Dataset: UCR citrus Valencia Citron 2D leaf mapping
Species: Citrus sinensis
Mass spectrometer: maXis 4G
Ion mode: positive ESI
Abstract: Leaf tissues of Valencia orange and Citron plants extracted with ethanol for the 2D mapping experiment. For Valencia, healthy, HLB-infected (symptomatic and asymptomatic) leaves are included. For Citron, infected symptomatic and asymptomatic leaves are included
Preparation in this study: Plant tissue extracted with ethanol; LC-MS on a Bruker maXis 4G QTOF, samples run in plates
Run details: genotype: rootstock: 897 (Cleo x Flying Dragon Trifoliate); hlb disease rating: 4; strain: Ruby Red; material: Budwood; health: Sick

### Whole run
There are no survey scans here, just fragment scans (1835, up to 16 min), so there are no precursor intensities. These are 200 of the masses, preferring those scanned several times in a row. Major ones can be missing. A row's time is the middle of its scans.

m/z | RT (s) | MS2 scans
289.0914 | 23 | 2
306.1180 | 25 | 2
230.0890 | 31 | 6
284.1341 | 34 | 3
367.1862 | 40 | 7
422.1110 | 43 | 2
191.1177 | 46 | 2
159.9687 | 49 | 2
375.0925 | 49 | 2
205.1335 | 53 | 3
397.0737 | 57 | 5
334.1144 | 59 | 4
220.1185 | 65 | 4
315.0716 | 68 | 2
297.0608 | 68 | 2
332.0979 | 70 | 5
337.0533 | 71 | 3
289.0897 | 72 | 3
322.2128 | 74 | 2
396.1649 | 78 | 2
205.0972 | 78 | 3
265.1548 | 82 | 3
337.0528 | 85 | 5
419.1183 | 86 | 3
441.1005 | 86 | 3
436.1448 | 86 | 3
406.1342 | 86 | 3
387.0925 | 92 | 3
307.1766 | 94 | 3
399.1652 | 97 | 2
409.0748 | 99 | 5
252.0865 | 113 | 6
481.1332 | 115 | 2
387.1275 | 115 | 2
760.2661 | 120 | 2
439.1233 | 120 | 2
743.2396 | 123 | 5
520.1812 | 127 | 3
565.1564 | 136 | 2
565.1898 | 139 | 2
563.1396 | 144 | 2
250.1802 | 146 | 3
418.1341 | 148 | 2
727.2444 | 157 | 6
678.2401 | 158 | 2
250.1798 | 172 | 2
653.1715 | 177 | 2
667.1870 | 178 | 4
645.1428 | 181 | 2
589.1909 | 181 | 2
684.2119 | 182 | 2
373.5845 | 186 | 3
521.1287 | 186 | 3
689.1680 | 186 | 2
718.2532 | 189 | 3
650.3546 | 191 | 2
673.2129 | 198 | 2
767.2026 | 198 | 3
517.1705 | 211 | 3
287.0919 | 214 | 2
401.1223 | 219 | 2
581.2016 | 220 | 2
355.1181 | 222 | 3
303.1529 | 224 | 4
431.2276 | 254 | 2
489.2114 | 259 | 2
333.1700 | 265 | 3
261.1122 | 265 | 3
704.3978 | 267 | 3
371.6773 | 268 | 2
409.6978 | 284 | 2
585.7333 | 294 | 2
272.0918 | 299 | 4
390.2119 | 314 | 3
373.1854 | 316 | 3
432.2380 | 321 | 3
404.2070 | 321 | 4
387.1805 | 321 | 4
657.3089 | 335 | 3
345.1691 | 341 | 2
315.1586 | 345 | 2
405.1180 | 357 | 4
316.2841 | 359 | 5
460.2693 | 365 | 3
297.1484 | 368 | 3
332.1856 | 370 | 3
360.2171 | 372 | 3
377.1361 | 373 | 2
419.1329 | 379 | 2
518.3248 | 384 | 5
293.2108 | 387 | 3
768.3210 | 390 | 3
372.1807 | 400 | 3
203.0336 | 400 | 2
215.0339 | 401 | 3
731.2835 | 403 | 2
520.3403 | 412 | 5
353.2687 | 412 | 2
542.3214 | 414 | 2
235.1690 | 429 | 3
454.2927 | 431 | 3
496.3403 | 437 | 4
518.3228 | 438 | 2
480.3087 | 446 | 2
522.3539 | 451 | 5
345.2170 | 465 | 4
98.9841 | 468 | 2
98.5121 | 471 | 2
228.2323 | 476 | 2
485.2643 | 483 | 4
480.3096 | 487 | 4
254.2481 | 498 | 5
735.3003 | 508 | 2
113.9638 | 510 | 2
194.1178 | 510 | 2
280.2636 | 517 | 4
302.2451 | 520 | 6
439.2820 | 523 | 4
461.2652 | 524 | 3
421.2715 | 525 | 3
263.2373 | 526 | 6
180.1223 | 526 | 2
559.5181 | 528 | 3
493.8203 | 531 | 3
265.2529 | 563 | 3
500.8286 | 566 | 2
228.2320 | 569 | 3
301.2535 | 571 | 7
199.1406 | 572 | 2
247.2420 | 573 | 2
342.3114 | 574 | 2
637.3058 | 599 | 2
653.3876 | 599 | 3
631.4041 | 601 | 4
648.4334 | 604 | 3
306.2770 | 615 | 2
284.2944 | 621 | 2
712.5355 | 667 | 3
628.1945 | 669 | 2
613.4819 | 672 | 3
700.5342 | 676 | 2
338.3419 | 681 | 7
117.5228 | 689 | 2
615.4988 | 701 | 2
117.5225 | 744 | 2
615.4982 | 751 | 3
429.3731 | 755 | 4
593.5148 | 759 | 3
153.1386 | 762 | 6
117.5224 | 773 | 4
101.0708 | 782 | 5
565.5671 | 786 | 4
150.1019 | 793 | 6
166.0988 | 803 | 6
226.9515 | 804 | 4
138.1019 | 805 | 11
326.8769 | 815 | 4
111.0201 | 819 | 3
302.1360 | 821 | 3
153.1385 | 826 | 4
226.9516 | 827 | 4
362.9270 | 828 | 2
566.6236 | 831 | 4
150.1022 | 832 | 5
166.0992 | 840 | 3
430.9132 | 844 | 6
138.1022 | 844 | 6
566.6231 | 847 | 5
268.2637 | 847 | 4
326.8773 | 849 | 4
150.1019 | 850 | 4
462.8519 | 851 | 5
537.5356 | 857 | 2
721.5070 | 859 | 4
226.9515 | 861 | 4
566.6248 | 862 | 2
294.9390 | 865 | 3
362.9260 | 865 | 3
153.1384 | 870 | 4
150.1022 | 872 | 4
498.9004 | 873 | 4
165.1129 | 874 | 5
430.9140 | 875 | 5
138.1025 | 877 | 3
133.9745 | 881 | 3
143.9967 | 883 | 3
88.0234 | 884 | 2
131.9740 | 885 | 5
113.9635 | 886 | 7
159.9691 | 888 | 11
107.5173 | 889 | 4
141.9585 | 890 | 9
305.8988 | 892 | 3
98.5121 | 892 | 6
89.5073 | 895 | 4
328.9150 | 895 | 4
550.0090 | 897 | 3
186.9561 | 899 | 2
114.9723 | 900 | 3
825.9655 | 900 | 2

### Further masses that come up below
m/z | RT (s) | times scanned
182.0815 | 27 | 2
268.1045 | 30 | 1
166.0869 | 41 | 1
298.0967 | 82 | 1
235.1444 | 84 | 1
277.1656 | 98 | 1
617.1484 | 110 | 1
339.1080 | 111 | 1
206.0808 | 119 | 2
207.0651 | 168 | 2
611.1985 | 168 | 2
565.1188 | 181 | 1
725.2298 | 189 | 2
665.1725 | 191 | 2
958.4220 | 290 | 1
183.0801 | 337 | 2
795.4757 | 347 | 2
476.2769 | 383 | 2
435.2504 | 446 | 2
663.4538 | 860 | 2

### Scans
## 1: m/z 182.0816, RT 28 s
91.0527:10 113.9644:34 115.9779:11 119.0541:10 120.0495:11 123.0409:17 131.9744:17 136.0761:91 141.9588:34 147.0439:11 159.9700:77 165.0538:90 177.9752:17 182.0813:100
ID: C9H11NO3, seen as [M+H]+; assigned to Tyrosine, NC(Cc1ccc(O)cc1)C(=O)O.

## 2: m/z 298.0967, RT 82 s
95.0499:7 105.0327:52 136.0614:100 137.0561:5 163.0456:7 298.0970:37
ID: Likely 5'-methylthioadenosine, CSCC1OC(n2cnc3c(N)ncnc32)C(O)C1O (C11H15N5O3S, [M+H]+). Estimated probability 0.76.
Chance of each structure for C11H15N5O3S [M+H]+:
- 76% 5'-methylthioadenosine, CSCC1OC(n2cnc3c(N)ncnc32)C(O)C1O
- 24% other
Peak formulas, by exact mass:
- 95.0499 = C6H7O+
- 105.0327 = C7H5O+ (loss of C4H11N5O2S)
- 136.0614 = C5H6N5+ protonated adenine
- 298.0970 = C11H16N5O3S+ precursor

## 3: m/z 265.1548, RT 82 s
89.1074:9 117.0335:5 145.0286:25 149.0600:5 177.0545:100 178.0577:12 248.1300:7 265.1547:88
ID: C14H20N2O3, seen as [M+H]+. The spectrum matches Feruloylputrescine, C(=O)(C=Cc1ccc(O)c(OC)c1)NCCCCN (MSI level 2). Compound class: Phenylpropanoids and polyketides / Cinnamic acids and derivatives.
Peak formulas, by exact mass:
- 89.1074 = C4H13N2+ (loss of C10H8O3)
- 117.0335 = C8H5O+ (loss of C6H16N2O2)
- 145.0286 = C9H5O2+
- 149.0600 = C9H9O2+ (loss of C5H12N2O)
- 177.0545 = C10H9O3+ feruloyl acylium
- 265.1547 = C14H21N2O3+ precursor

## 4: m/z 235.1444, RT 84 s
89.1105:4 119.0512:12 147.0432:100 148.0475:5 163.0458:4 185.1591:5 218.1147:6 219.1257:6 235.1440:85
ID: Likely Coumaroyl putrescin, NCCCCNC(=O)C=Cc1ccc(O)cc1 (C13H18N2O2, [M+H]+). This scan alone may not settle the call. Estimated probability 0.83.
Chance of each structure for C13H18N2O2 [M+H]+:
- 83% Coumaroyl putrescin, NCCCCNC(=O)C=Cc1ccc(O)cc1
- 17% other
Peak formulas, by exact mass:
- 147.0432 = C9H7O2+ coumaroyl acylium
- 235.1440 = C13H19N2O2+ precursor

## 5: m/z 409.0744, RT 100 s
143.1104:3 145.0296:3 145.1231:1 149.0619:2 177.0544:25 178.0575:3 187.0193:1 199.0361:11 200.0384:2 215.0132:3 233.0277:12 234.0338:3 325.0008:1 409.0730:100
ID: [M+Na]+ of C16H18O11; probably O-Feruloylgalactaric acid, COc1cc(C=CC(=O)OC(C(=O)O)C(O)C(O)C(O)C(=O)O)ccc1O or a near isomer. This scan alone may not settle the call. Estimated probability 0.85.
Chance of each structure for C16H18O11 [M+Na]+:
- 47% O-Feruloylgalactaric acid, COc1cc(C=CC(=O)OC(C(=O)O)C(O)C(O)C(O)C(=O)O)ccc1O
- 53% other
Peak formulas, by exact mass:
- 177.0544 = C10H9O3+
- 199.0361 = C10H8NaO3+
- 409.0730 = C16H18NaO11+ precursor

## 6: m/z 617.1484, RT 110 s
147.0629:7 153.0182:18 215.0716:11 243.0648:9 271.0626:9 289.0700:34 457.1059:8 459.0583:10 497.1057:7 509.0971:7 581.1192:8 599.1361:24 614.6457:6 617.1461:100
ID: Tentatively Vicenin 2, O=c1cc(-c2ccc(O)cc2)oc2c(C3OC(CO)C(O)C(O)C3O)c(O)c(C3OC(CO)C(O)C(O)C3O)c(O)c12 (C27H30O15, [M+Na]+). Estimated probability 0.56. Likely class: Flavonoids. This scan alone may not settle the call.
Chance of each structure for C27H30O15 [M+Na]+:
- 56% Vicenin 2, O=c1cc(-c2ccc(O)cc2)oc2c(C3OC(CO)C(O)C(O)C3O)c(O)c(C3OC(CO)C(O)C(O)C3O)c(O)c12
- 44% other
Peak formulas, by exact mass:
- 153.0182 = C7H5O4+
- 243.0648 = C14H11O4+
- 289.0700 = C15H13O6+
- 599.1361 = C27H28NaO14+ (loss of H2O)
- 617.1461 = C27H30NaO15+ precursor

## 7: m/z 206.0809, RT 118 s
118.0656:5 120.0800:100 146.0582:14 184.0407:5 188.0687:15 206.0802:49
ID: Tentatively 3-(2,3-dihydroindol-1-yl)-3-oxopropanoic acid, O=C(O)CC(=O)N1CCc2ccccc21 (C11H11NO3, [M+H]+). This scan alone may not settle the call. Estimated probability 0.56.
Chance of each structure for C11H11NO3 [M+H]+:
- 56% 3-(2,3-dihydroindol-1-yl)-3-oxopropanoic acid, O=C(O)CC(=O)N1CCc2ccccc21
- 44% other
Peak formulas, by exact mass:
- 118.0656 = C8H8N+ (loss of C3H4O3)
- 120.0800 = C8H10N+ (loss of C3H2O3)
- 206.0802 = C11H12NO3+ precursor

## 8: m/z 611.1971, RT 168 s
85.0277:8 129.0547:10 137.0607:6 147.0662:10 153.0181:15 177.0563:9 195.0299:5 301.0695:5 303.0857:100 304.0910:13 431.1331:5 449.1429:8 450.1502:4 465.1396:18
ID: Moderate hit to Hesperidin, COc1ccc(C2CC(=O)c3c(O)cc(OC4OC(COC5OC(C)C(O)C(O)C5O)C(O)C(O)C4O)cc3O2)cc1O; C28H34O15 as [M+H]+. The formula is firmer than the structure. Alternative with the same formula: 7-[(2-O-alpha-L-Rhamnopyranosyl-beta-D-glucopyranosyl)oxy]-4',5-dihydroxy-3'-methoxyflavanone (COc1cc(C2CC(=O)c3c(O)cc(OC4OC(CO)C(O)C(O)C4OC4OC(C)C(O)C(O)C4O)cc3O2)ccc1O).
Peak formulas, by exact mass:
- 85.0277 = C4H5O2+
- 129.0547 = C6H9O3+
- 153.0181 = C7H5O4+
- 303.0857 = C16H15O6+
- 431.1331 = C22H23O9+ (loss of C6H12O6)
- 449.1429 = C22H25O10+ (loss of C6H10O5)
- 465.1396 = C22H25O11+ (loss of C6H10O4)

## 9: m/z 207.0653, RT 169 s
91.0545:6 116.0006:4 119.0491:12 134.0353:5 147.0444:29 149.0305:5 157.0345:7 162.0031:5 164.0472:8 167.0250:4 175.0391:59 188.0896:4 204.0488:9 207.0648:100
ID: Likely Sinapic acid, COc1cc(C=CC(=O)O)cc(OC)c1O (C11H12O5, [M+H-H2O]+). Estimated probability 0.83. Likely class: Cinnamic acids and derivatives. This scan alone may not settle the call.
Chance of each structure for C11H12O5 [M+H-H2O]+:
- 83% Sinapic acid, COc1cc(C=CC(=O)O)cc(OC)c1O
- 17% other
Peak formulas, by exact mass:
- 91.0545 = C7H7+ benzyl/tropylium
- 119.0491 = C8H7O+ (loss of C3H4O3)
- 147.0444 = C9H7O2+ coumaroyl acylium
- 164.0472 = C9H8O3+•
- 175.0391 = C10H7O3+ (loss of CH4O)
- 207.0648 = C11H11O4+ precursor

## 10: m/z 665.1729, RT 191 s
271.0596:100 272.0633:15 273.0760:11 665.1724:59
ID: Tentatively Apigenin 7-(6''-malonylneohesperidoside), CC1OC(OC2C(Oc3cc(O)c4c(=O)cc(-c5ccc(O)cc5)oc4c3)OC(COC(=O)CC(=O)O)C(O)C2O)C(O)C(O)C1O or a related isomer (C30H32O17, [M+H]+). Estimated probability 0.52. Likely class: Flavonoids.
Chance of each structure for C30H32O17 [M+H]+:
- 29% Apigenin 7-(6''-malonylneohesperidoside), CC1OC(OC2C(Oc3cc(O)c4c(=O)cc(-c5ccc(O)cc5)oc4c3)OC(COC(=O)CC(=O)O)C(O)C2O)C(O)C(O)C1O
- 71% other
Peak formulas, by exact mass:
- 271.0596 = C15H11O5+
- 273.0760 = C15H13O5+
- 665.1724 = C30H33O17+ precursor

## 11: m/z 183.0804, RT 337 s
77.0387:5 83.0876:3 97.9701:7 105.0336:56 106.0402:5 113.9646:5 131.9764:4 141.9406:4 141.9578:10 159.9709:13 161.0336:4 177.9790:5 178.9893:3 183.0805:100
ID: C13H10O, seen as [M+H]+; assigned to Benzophenone, O=C(c1ccccc1)c1ccccc1. Estimated probability 0.90.
Chance of each structure for C13H10O [M+H]+:
- 90% Benzophenone, O=C(c1ccccc1)c1ccccc1
- 10% other
Peak formulas, by exact mass:
- 77.0387 = C6H5+ phenyl
- 105.0336 = C7H5O+ benzoyl
- 183.0805 = C13H11O+ precursor

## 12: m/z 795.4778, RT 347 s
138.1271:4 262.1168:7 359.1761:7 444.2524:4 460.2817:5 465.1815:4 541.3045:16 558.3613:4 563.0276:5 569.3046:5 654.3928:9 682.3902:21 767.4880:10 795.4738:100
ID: [M+H]+ of C41H62N8O8; probably CC(C)CC1N=C(O)C(CC(C)C)N=C(O)C(CC(C)C)N=C(O)CN=C(O)CN=C(O)C(Cc2ccccc2)N=C(O)C2CCCN2C(=O)C2CCCN2C1=O or a near isomer. Estimated probability 0.83.
Peak formulas, by exact mass:
- 138.1271 = C9H16N+
- 262.1168 = C11H14N6O2+•
- 359.1761 = C23H23N2O2+
- 444.2524 = C29H34NO3+
- 541.3045 = C34H41N2O4+
- 558.3613 = C25H48N7O7+
- 569.3046 = C24H41N8O8+
- 682.3902 = C35H52N7O7+ (loss of C6H11NO)
- 795.4738 = C41H63N8O8+ precursor

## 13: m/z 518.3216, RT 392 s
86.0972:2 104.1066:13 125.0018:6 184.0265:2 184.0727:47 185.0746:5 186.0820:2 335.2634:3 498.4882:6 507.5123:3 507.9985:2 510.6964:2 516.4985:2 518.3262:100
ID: [M+H]+ of LPC 18:3, C26H48NO7P (rule-based lipid annotation).
Peak formulas, by exact mass:
- 86.0972 = C5H12N+
- 104.1066 = C5H14NO+
- 184.0727 = C5H15NO4P+
- 518.3262 = C26H49NO7P+ precursor

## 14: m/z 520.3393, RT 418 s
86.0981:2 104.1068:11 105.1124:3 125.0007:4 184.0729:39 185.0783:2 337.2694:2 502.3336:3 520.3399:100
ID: Level 3: LPC 18:2 | C26H50NO7P | [M+H]+.
Peak formulas, by exact mass:
- 104.1068 = C5H14NO+
- 125.0007 = C2H6O4P+
- 184.0729 = C5H15NO4P+
- 520.3399 = C26H51NO7P+ precursor

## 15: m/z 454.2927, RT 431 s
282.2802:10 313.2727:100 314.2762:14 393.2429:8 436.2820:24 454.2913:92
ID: lysophosphatidylethanolamine; LPE 16:0; C21H44NO7P; [M+H]+.
Peak formulas, by exact mass:
- 313.2727 = C19H37O3+ (loss of C2H8NO4P)
- 436.2820 = C21H43NO6P+ (loss of H2O)
- 454.2913 = C21H45NO7P+ precursor

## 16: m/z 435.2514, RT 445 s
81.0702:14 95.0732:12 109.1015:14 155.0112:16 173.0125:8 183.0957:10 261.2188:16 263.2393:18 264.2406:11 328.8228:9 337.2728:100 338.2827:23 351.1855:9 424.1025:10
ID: Probably LPA 18:2, C21H39O7P, as [M+H]+. Estimated probability 0.75.
Peak formulas, by exact mass:
- 81.0702 = C6H9+
- 109.1015 = C8H13+
- 337.2728 = C21H37O3+ (loss of H3PO4)

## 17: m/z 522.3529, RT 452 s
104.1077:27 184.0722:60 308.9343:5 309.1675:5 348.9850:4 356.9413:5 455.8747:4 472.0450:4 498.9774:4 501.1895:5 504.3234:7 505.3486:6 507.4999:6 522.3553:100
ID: [M+H]+ of LPC 18:1, C26H52NO7P (rule-based lipid annotation).
Peak formulas, by exact mass:
- 104.1077 = C5H14NO+
- 184.0722 = C5H15NO4P+
- 522.3553 = C26H53NO7P+ precursor

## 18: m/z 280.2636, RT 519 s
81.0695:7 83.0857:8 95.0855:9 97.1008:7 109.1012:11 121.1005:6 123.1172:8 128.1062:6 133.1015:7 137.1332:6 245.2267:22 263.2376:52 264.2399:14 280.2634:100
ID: Tentatively the lipid FA 18:2 amide (C18H33NO, [M+H]+). Estimated probability 0.69.
Peak formulas, by exact mass:
- 81.0695 = C6H9+ (loss of C12H25NO)
- 83.0857 = C6H11+ (loss of C12H23NO)
- 95.0855 = C7H11+ (loss of C11H23NO)
- 97.1008 = C7H13+ (loss of C11H21NO)
- 109.1012 = C8H13+ (loss of C10H21NO)
- 121.1005 = C9H13+ (loss of C9H21NO)
- 123.1172 = C9H15+ (loss of C9H19NO)
- 128.1062 = C7H14NO+ (loss of C11H20)
- 133.1015 = C10H13+
- 137.1332 = C10H17+ (loss of C8H17NO)
- 245.2267 = C18H29+ (loss of H2O + NH3)
- 263.2376 = C18H31O+ (loss of NH3)
- 280.2634 = C18H34NO+ precursor

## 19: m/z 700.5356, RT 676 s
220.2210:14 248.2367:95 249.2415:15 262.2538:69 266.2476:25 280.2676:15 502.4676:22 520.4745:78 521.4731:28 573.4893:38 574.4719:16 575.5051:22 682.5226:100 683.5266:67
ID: Lipid HexCer 33:2;O3 (C39H73NO9, [M+H]+); chains and positions are not fixed.

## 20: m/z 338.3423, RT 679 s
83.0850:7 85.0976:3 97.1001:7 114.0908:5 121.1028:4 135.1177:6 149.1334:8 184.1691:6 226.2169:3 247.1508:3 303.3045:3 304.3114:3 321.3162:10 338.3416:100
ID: Probably FA 22:1 amide, C22H43NO, as [M+H]+.

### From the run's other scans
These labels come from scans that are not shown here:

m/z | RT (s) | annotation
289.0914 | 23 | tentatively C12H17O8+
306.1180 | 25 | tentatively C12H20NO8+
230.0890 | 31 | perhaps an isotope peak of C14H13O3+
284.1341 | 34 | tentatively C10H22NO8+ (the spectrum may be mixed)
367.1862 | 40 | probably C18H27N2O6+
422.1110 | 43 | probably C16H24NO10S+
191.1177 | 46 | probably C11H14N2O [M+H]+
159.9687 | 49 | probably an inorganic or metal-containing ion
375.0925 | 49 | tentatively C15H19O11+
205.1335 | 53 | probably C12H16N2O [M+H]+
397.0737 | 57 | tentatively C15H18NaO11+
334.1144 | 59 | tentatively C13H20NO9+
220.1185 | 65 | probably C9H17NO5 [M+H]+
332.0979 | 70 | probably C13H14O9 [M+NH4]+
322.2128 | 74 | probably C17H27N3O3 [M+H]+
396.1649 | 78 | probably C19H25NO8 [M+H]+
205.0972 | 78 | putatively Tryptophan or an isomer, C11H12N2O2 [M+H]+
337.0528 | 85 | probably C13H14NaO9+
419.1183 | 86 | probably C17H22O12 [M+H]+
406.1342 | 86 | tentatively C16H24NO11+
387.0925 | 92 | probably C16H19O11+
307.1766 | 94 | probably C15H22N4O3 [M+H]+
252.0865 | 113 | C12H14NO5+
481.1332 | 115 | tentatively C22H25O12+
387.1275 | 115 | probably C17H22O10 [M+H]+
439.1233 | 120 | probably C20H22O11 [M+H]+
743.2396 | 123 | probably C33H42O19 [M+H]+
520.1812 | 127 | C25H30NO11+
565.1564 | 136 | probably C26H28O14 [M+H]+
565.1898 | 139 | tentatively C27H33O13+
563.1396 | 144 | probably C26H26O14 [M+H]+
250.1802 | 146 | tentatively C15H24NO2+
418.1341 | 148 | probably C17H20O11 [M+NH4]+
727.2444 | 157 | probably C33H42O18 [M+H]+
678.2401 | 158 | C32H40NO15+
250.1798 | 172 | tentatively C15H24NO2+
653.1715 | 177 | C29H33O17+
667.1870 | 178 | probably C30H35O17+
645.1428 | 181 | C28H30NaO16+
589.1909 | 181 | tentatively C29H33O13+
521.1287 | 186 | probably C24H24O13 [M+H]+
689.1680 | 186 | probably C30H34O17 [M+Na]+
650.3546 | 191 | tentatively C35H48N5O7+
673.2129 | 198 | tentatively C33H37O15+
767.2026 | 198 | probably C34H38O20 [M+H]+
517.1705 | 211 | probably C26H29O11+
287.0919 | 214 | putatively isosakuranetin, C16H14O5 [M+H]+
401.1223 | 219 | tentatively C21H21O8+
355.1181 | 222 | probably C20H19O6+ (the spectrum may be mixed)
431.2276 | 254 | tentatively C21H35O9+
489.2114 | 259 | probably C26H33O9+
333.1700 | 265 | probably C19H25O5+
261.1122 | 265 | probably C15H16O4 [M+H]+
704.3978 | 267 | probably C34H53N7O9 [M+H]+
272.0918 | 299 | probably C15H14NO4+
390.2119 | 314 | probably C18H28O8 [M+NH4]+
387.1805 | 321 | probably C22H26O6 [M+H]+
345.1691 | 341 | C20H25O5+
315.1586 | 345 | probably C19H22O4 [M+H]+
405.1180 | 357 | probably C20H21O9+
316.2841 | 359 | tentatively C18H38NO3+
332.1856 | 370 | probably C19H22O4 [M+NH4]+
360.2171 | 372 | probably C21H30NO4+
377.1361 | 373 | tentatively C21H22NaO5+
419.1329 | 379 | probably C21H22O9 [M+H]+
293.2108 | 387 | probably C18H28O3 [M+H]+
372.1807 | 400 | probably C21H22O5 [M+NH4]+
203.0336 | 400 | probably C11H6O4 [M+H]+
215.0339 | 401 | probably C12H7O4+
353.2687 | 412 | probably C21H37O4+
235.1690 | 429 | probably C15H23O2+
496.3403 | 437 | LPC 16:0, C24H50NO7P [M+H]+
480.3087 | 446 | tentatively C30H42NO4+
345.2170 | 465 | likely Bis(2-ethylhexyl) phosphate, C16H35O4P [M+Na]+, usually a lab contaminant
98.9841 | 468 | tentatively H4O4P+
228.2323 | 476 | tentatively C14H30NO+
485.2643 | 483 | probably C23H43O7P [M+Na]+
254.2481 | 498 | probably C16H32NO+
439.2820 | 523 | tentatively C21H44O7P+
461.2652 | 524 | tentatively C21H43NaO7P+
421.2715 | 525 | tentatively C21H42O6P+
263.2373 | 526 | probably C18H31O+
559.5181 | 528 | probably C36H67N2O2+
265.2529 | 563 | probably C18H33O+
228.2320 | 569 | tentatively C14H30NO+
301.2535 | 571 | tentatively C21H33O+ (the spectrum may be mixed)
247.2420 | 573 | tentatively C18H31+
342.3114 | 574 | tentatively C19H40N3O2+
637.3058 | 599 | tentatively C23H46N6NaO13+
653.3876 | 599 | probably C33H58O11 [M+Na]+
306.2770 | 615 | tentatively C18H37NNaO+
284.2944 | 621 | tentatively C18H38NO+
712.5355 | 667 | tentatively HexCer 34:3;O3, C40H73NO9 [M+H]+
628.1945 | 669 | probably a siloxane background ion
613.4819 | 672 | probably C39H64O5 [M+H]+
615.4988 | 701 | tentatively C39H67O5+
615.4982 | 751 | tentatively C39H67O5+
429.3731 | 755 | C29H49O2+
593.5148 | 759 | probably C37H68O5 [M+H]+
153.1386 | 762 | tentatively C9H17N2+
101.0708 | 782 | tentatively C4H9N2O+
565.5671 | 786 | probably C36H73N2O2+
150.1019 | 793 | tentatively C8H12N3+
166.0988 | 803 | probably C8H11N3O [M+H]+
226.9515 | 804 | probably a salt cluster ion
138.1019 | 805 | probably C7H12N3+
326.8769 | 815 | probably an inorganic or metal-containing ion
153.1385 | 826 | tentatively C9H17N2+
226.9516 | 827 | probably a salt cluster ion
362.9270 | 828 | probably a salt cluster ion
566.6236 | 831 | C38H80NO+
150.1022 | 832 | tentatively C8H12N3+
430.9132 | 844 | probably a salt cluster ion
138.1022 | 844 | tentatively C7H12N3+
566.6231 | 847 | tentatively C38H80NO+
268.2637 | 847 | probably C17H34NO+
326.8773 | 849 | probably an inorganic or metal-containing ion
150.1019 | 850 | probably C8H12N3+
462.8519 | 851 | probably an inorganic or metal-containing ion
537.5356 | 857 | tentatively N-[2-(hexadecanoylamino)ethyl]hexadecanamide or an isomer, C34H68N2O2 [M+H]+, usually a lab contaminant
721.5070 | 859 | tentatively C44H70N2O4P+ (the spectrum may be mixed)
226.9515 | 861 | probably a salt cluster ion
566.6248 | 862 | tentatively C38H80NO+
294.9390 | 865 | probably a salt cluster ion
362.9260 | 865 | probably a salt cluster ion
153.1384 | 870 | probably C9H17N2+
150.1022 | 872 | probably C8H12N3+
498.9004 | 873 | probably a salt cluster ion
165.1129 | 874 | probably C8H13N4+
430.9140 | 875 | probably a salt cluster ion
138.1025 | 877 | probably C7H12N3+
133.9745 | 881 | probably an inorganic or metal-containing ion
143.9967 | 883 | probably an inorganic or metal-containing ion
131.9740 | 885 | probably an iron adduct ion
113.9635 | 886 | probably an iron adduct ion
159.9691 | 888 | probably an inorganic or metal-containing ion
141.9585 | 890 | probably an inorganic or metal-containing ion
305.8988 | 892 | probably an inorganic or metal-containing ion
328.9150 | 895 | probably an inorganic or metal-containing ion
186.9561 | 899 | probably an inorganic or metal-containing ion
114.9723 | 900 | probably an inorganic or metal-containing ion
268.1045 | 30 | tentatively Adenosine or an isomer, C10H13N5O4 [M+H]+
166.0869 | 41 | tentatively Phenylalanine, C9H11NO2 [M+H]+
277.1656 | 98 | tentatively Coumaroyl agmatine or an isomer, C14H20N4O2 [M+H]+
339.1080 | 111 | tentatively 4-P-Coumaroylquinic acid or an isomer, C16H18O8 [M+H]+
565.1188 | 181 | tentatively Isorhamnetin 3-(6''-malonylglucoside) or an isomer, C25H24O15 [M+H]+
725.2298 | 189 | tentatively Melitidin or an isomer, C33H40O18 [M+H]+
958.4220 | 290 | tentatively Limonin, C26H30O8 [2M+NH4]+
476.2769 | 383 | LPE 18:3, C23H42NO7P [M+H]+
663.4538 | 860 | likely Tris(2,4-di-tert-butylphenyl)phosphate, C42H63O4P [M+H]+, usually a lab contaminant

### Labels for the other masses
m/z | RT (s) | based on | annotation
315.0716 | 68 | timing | probably [M+H]+ of the molecule that gives 332.0979 (C13H14O9)
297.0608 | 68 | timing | probably [M+H-H2O]+ of the molecule that gives 332.0979 (C13H14O9)
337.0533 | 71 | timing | probably [M+Na]+ of the molecule that gives 332.0979 (C13H14O9)
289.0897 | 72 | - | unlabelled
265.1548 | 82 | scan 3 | putatively Feruloylputrescine, C14H20N2O3 [M+H]+
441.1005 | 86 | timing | probably [M+Na]+ of the molecule that gives 419.1183 (C17H22O12)
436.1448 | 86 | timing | probably [M+NH4]+ of the molecule that gives 419.1183 (C17H22O12)
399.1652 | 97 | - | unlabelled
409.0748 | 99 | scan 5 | likely O-Feruloylgalactaric acid or an isomer, C16H18O11 [M+Na]+
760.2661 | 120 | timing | probably [M+NH4]+ of the molecule that gives 743.2396 (C33H42O19)
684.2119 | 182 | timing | probably [M+NH4]+ of the molecule that gives 689.1680 (C30H34O17)
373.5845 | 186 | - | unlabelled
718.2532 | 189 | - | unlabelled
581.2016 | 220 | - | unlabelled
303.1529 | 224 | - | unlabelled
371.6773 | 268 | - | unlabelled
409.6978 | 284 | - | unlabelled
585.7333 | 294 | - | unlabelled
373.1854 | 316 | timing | probably [M+H]+ of the molecule that gives 390.2119 (C18H28O8)
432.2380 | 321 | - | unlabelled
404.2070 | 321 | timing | probably [M+NH4]+ of the molecule that gives 387.1805 (C22H26O6)
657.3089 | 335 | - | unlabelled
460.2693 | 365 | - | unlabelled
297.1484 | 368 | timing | probably [M+H-H2O]+ of the molecule that gives 332.1856 (C19H22O4)
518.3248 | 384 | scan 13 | LPC 18:3, C26H48NO7P [M+H]+
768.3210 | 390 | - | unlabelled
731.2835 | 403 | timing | probably [2M+Na]+ of the molecule that gives 372.1807 (C21H22O5)
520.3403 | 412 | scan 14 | LPC 18:2, C26H50NO7P [M+H]+
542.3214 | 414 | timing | probably [M+Na]+ of the molecule that gives 520.3403 (LPC 18:2)
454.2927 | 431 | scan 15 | LPE 16:0, C21H44NO7P [M+H]+
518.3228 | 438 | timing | probably [M+Na]+ of the molecule that gives 496.3403 (LPC 16:0)
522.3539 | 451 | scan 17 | LPC 18:1, C26H52NO7P [M+H]+
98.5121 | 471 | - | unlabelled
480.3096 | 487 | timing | probably [M+NH4]+ of the molecule that gives 485.2643 (C23H43O7P)
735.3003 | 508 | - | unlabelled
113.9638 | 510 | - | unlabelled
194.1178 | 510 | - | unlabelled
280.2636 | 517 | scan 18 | tentatively FA 18:2 amide, C18H33NO [M+H]+
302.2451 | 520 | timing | probably [M+Na]+ of the molecule that gives 280.2636 (tentatively FA 18:2 amide)
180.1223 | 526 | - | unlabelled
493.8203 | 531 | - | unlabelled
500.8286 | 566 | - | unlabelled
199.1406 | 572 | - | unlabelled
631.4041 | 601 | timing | probably [M+H]+ of the molecule that gives 653.3876 (C33H58O11)
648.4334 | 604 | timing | probably [M+NH4]+ of the molecule that gives 653.3876 (C33H58O11)
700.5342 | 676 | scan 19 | likely HexCer 33:2;O3, C39H73NO9 [M+H]+
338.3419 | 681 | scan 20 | likely FA 22:1 amide, C22H43NO [M+H]+, usually a lab contaminant
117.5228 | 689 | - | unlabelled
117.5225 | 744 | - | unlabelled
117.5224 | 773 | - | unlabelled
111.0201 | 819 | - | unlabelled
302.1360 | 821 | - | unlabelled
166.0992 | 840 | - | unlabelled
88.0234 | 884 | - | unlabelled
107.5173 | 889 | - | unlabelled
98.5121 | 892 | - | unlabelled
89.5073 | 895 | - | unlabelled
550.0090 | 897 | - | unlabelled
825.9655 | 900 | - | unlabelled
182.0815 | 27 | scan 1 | likely Tyrosine, C9H11NO3 [M+H]+
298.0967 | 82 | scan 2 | likely 5'-methylthioadenosine, C11H15N5O3S [M+H]+
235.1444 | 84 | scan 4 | likely Coumaroyl putrescin, C13H18N2O2 [M+H]+
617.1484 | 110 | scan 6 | tentatively Vicenin 2, C27H30O15 [M+Na]+
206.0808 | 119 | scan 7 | tentatively 3-(2,3-dihydroindol-1-yl)-3-oxopropanoic acid, C11H11NO3 [M+H]+
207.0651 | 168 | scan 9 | likely Sinapic acid, C11H12O5 [M+H-H2O]+
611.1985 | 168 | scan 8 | tentatively Hesperidin or an isomer, C28H34O15 [M+H]+
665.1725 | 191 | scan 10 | tentatively Apigenin 7-(6''-malonylneohesperidoside) or an isomer, C30H32O17 [M+H]+
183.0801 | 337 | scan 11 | Benzophenone, C13H10O [M+H]+, usually a lab contaminant
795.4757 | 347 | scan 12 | likely CC(C)CC1N=C(O)C(CC(C)C)N=C(O)C(CC(C)C)N=C(O)CN=C(O)CN=C(O)C(Cc2ccccc2)N=C(O)C2CCCN2C(=O)C2CCCN2C1=O or an isomer, C41H62N8O8 [M+H]+
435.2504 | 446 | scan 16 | likely LPA 18:2, C21H39O7P [M+H]+

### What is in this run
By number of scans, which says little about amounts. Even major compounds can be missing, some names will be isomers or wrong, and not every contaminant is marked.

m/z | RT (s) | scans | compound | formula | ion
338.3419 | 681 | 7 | likely FA 22:1 amide, usually a lab contaminant | C22H43NO | [M+H]+
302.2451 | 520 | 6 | tentatively FA 18:2 amide | C18H33NO | probably [M+Na]+
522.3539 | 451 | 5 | LPC 18:1 | C26H52NO7P | [M+H]+
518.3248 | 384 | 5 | LPC 18:3 | C26H48NO7P | [M+H]+
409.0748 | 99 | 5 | likely O-Feruloylgalactaric acid or an isomer | C16H18O11 | [M+Na]+
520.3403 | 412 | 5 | LPC 18:2 | C26H50NO7P | [M+H]+
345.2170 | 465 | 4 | likely Bis(2-ethylhexyl) phosphate, usually a lab contaminant | C16H35O4P | [M+Na]+
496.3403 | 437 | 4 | LPC 16:0 | C24H50NO7P | [M+H]+
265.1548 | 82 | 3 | putatively Feruloylputrescine | C14H20N2O3 | [M+H]+
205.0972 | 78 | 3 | putatively Tryptophan or an isomer | C11H12N2O2 | [M+H]+
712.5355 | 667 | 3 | tentatively HexCer 34:3;O3 | C40H73NO9 | [M+H]+
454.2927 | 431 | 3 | LPE 16:0 | C21H44NO7P | [M+H]+
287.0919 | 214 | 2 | putatively isosakuranetin | C16H14O5 | [M+H]+
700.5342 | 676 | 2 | likely HexCer 33:2;O3 | C39H73NO9 | [M+H]+
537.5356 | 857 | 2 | tentatively N-[2-(hexadecanoylamino)ethyl]hexadecanamide or an isomer, usually a lab contaminant | C34H68N2O2 | [M+H]+
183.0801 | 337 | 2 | Benzophenone, usually a lab contaminant | C13H10O | [M+H]+
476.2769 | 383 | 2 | LPE 18:3 | C23H42NO7P | [M+H]+
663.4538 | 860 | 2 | likely Tris(2,4-di-tert-butylphenyl)phosphate, usually a lab contaminant | C42H63O4P | [M+H]+
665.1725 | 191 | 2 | tentatively Apigenin 7-(6''-malonylneohesperidoside) or an isomer | C30H32O17 | [M+H]+
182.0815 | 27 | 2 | likely Tyrosine | C9H11NO3 | [M+H]+
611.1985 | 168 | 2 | tentatively Hesperidin or an isomer | C28H34O15 | [M+H]+
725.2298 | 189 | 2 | tentatively Melitidin or an isomer | C33H40O18 | [M+H]+
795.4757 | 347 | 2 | likely CC(C)CC1N=C(O)C(CC(C)C)N=C(O)C(CC(C)C)N=C(O)CN=C(O)CN=C(O)C(Cc2ccccc2)N=C(O)C2CCCN2C(=O)C2CCCN2C1=O or an isomer | C41H62N8O8 | [M+H]+
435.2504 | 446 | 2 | likely LPA 18:2 | C21H39O7P | [M+H]+
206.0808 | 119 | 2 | tentatively 3-(2,3-dihydroindol-1-yl)-3-oxopropanoic acid | C11H11NO3 | [M+H]+
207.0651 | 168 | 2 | likely Sinapic acid | C11H12O5 | [M+H-H2O]+
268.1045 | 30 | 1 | tentatively Adenosine or an isomer | C10H13N5O4 | [M+H]+
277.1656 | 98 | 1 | tentatively Coumaroyl agmatine or an isomer | C14H20N4O2 | [M+H]+
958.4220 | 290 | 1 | tentatively Limonin | C26H30O8 | [2M+NH4]+
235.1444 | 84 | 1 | likely Coumaroyl putrescin | C13H18N2O2 | [M+H]+
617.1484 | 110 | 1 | tentatively Vicenin 2 | C27H30O15 | [M+Na]+
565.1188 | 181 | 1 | tentatively Isorhamnetin 3-(6''-malonylglucoside) or an isomer | C25H24O15 | [M+H]+
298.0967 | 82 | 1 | likely 5'-methylthioadenosine | C11H15N5O3S | [M+H]+
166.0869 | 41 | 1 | tentatively Phenylalanine | C9H11NO2 | [M+H]+
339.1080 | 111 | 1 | tentatively 4-P-Coumaroylquinic acid or an isomer | C16H18O8 | [M+H]+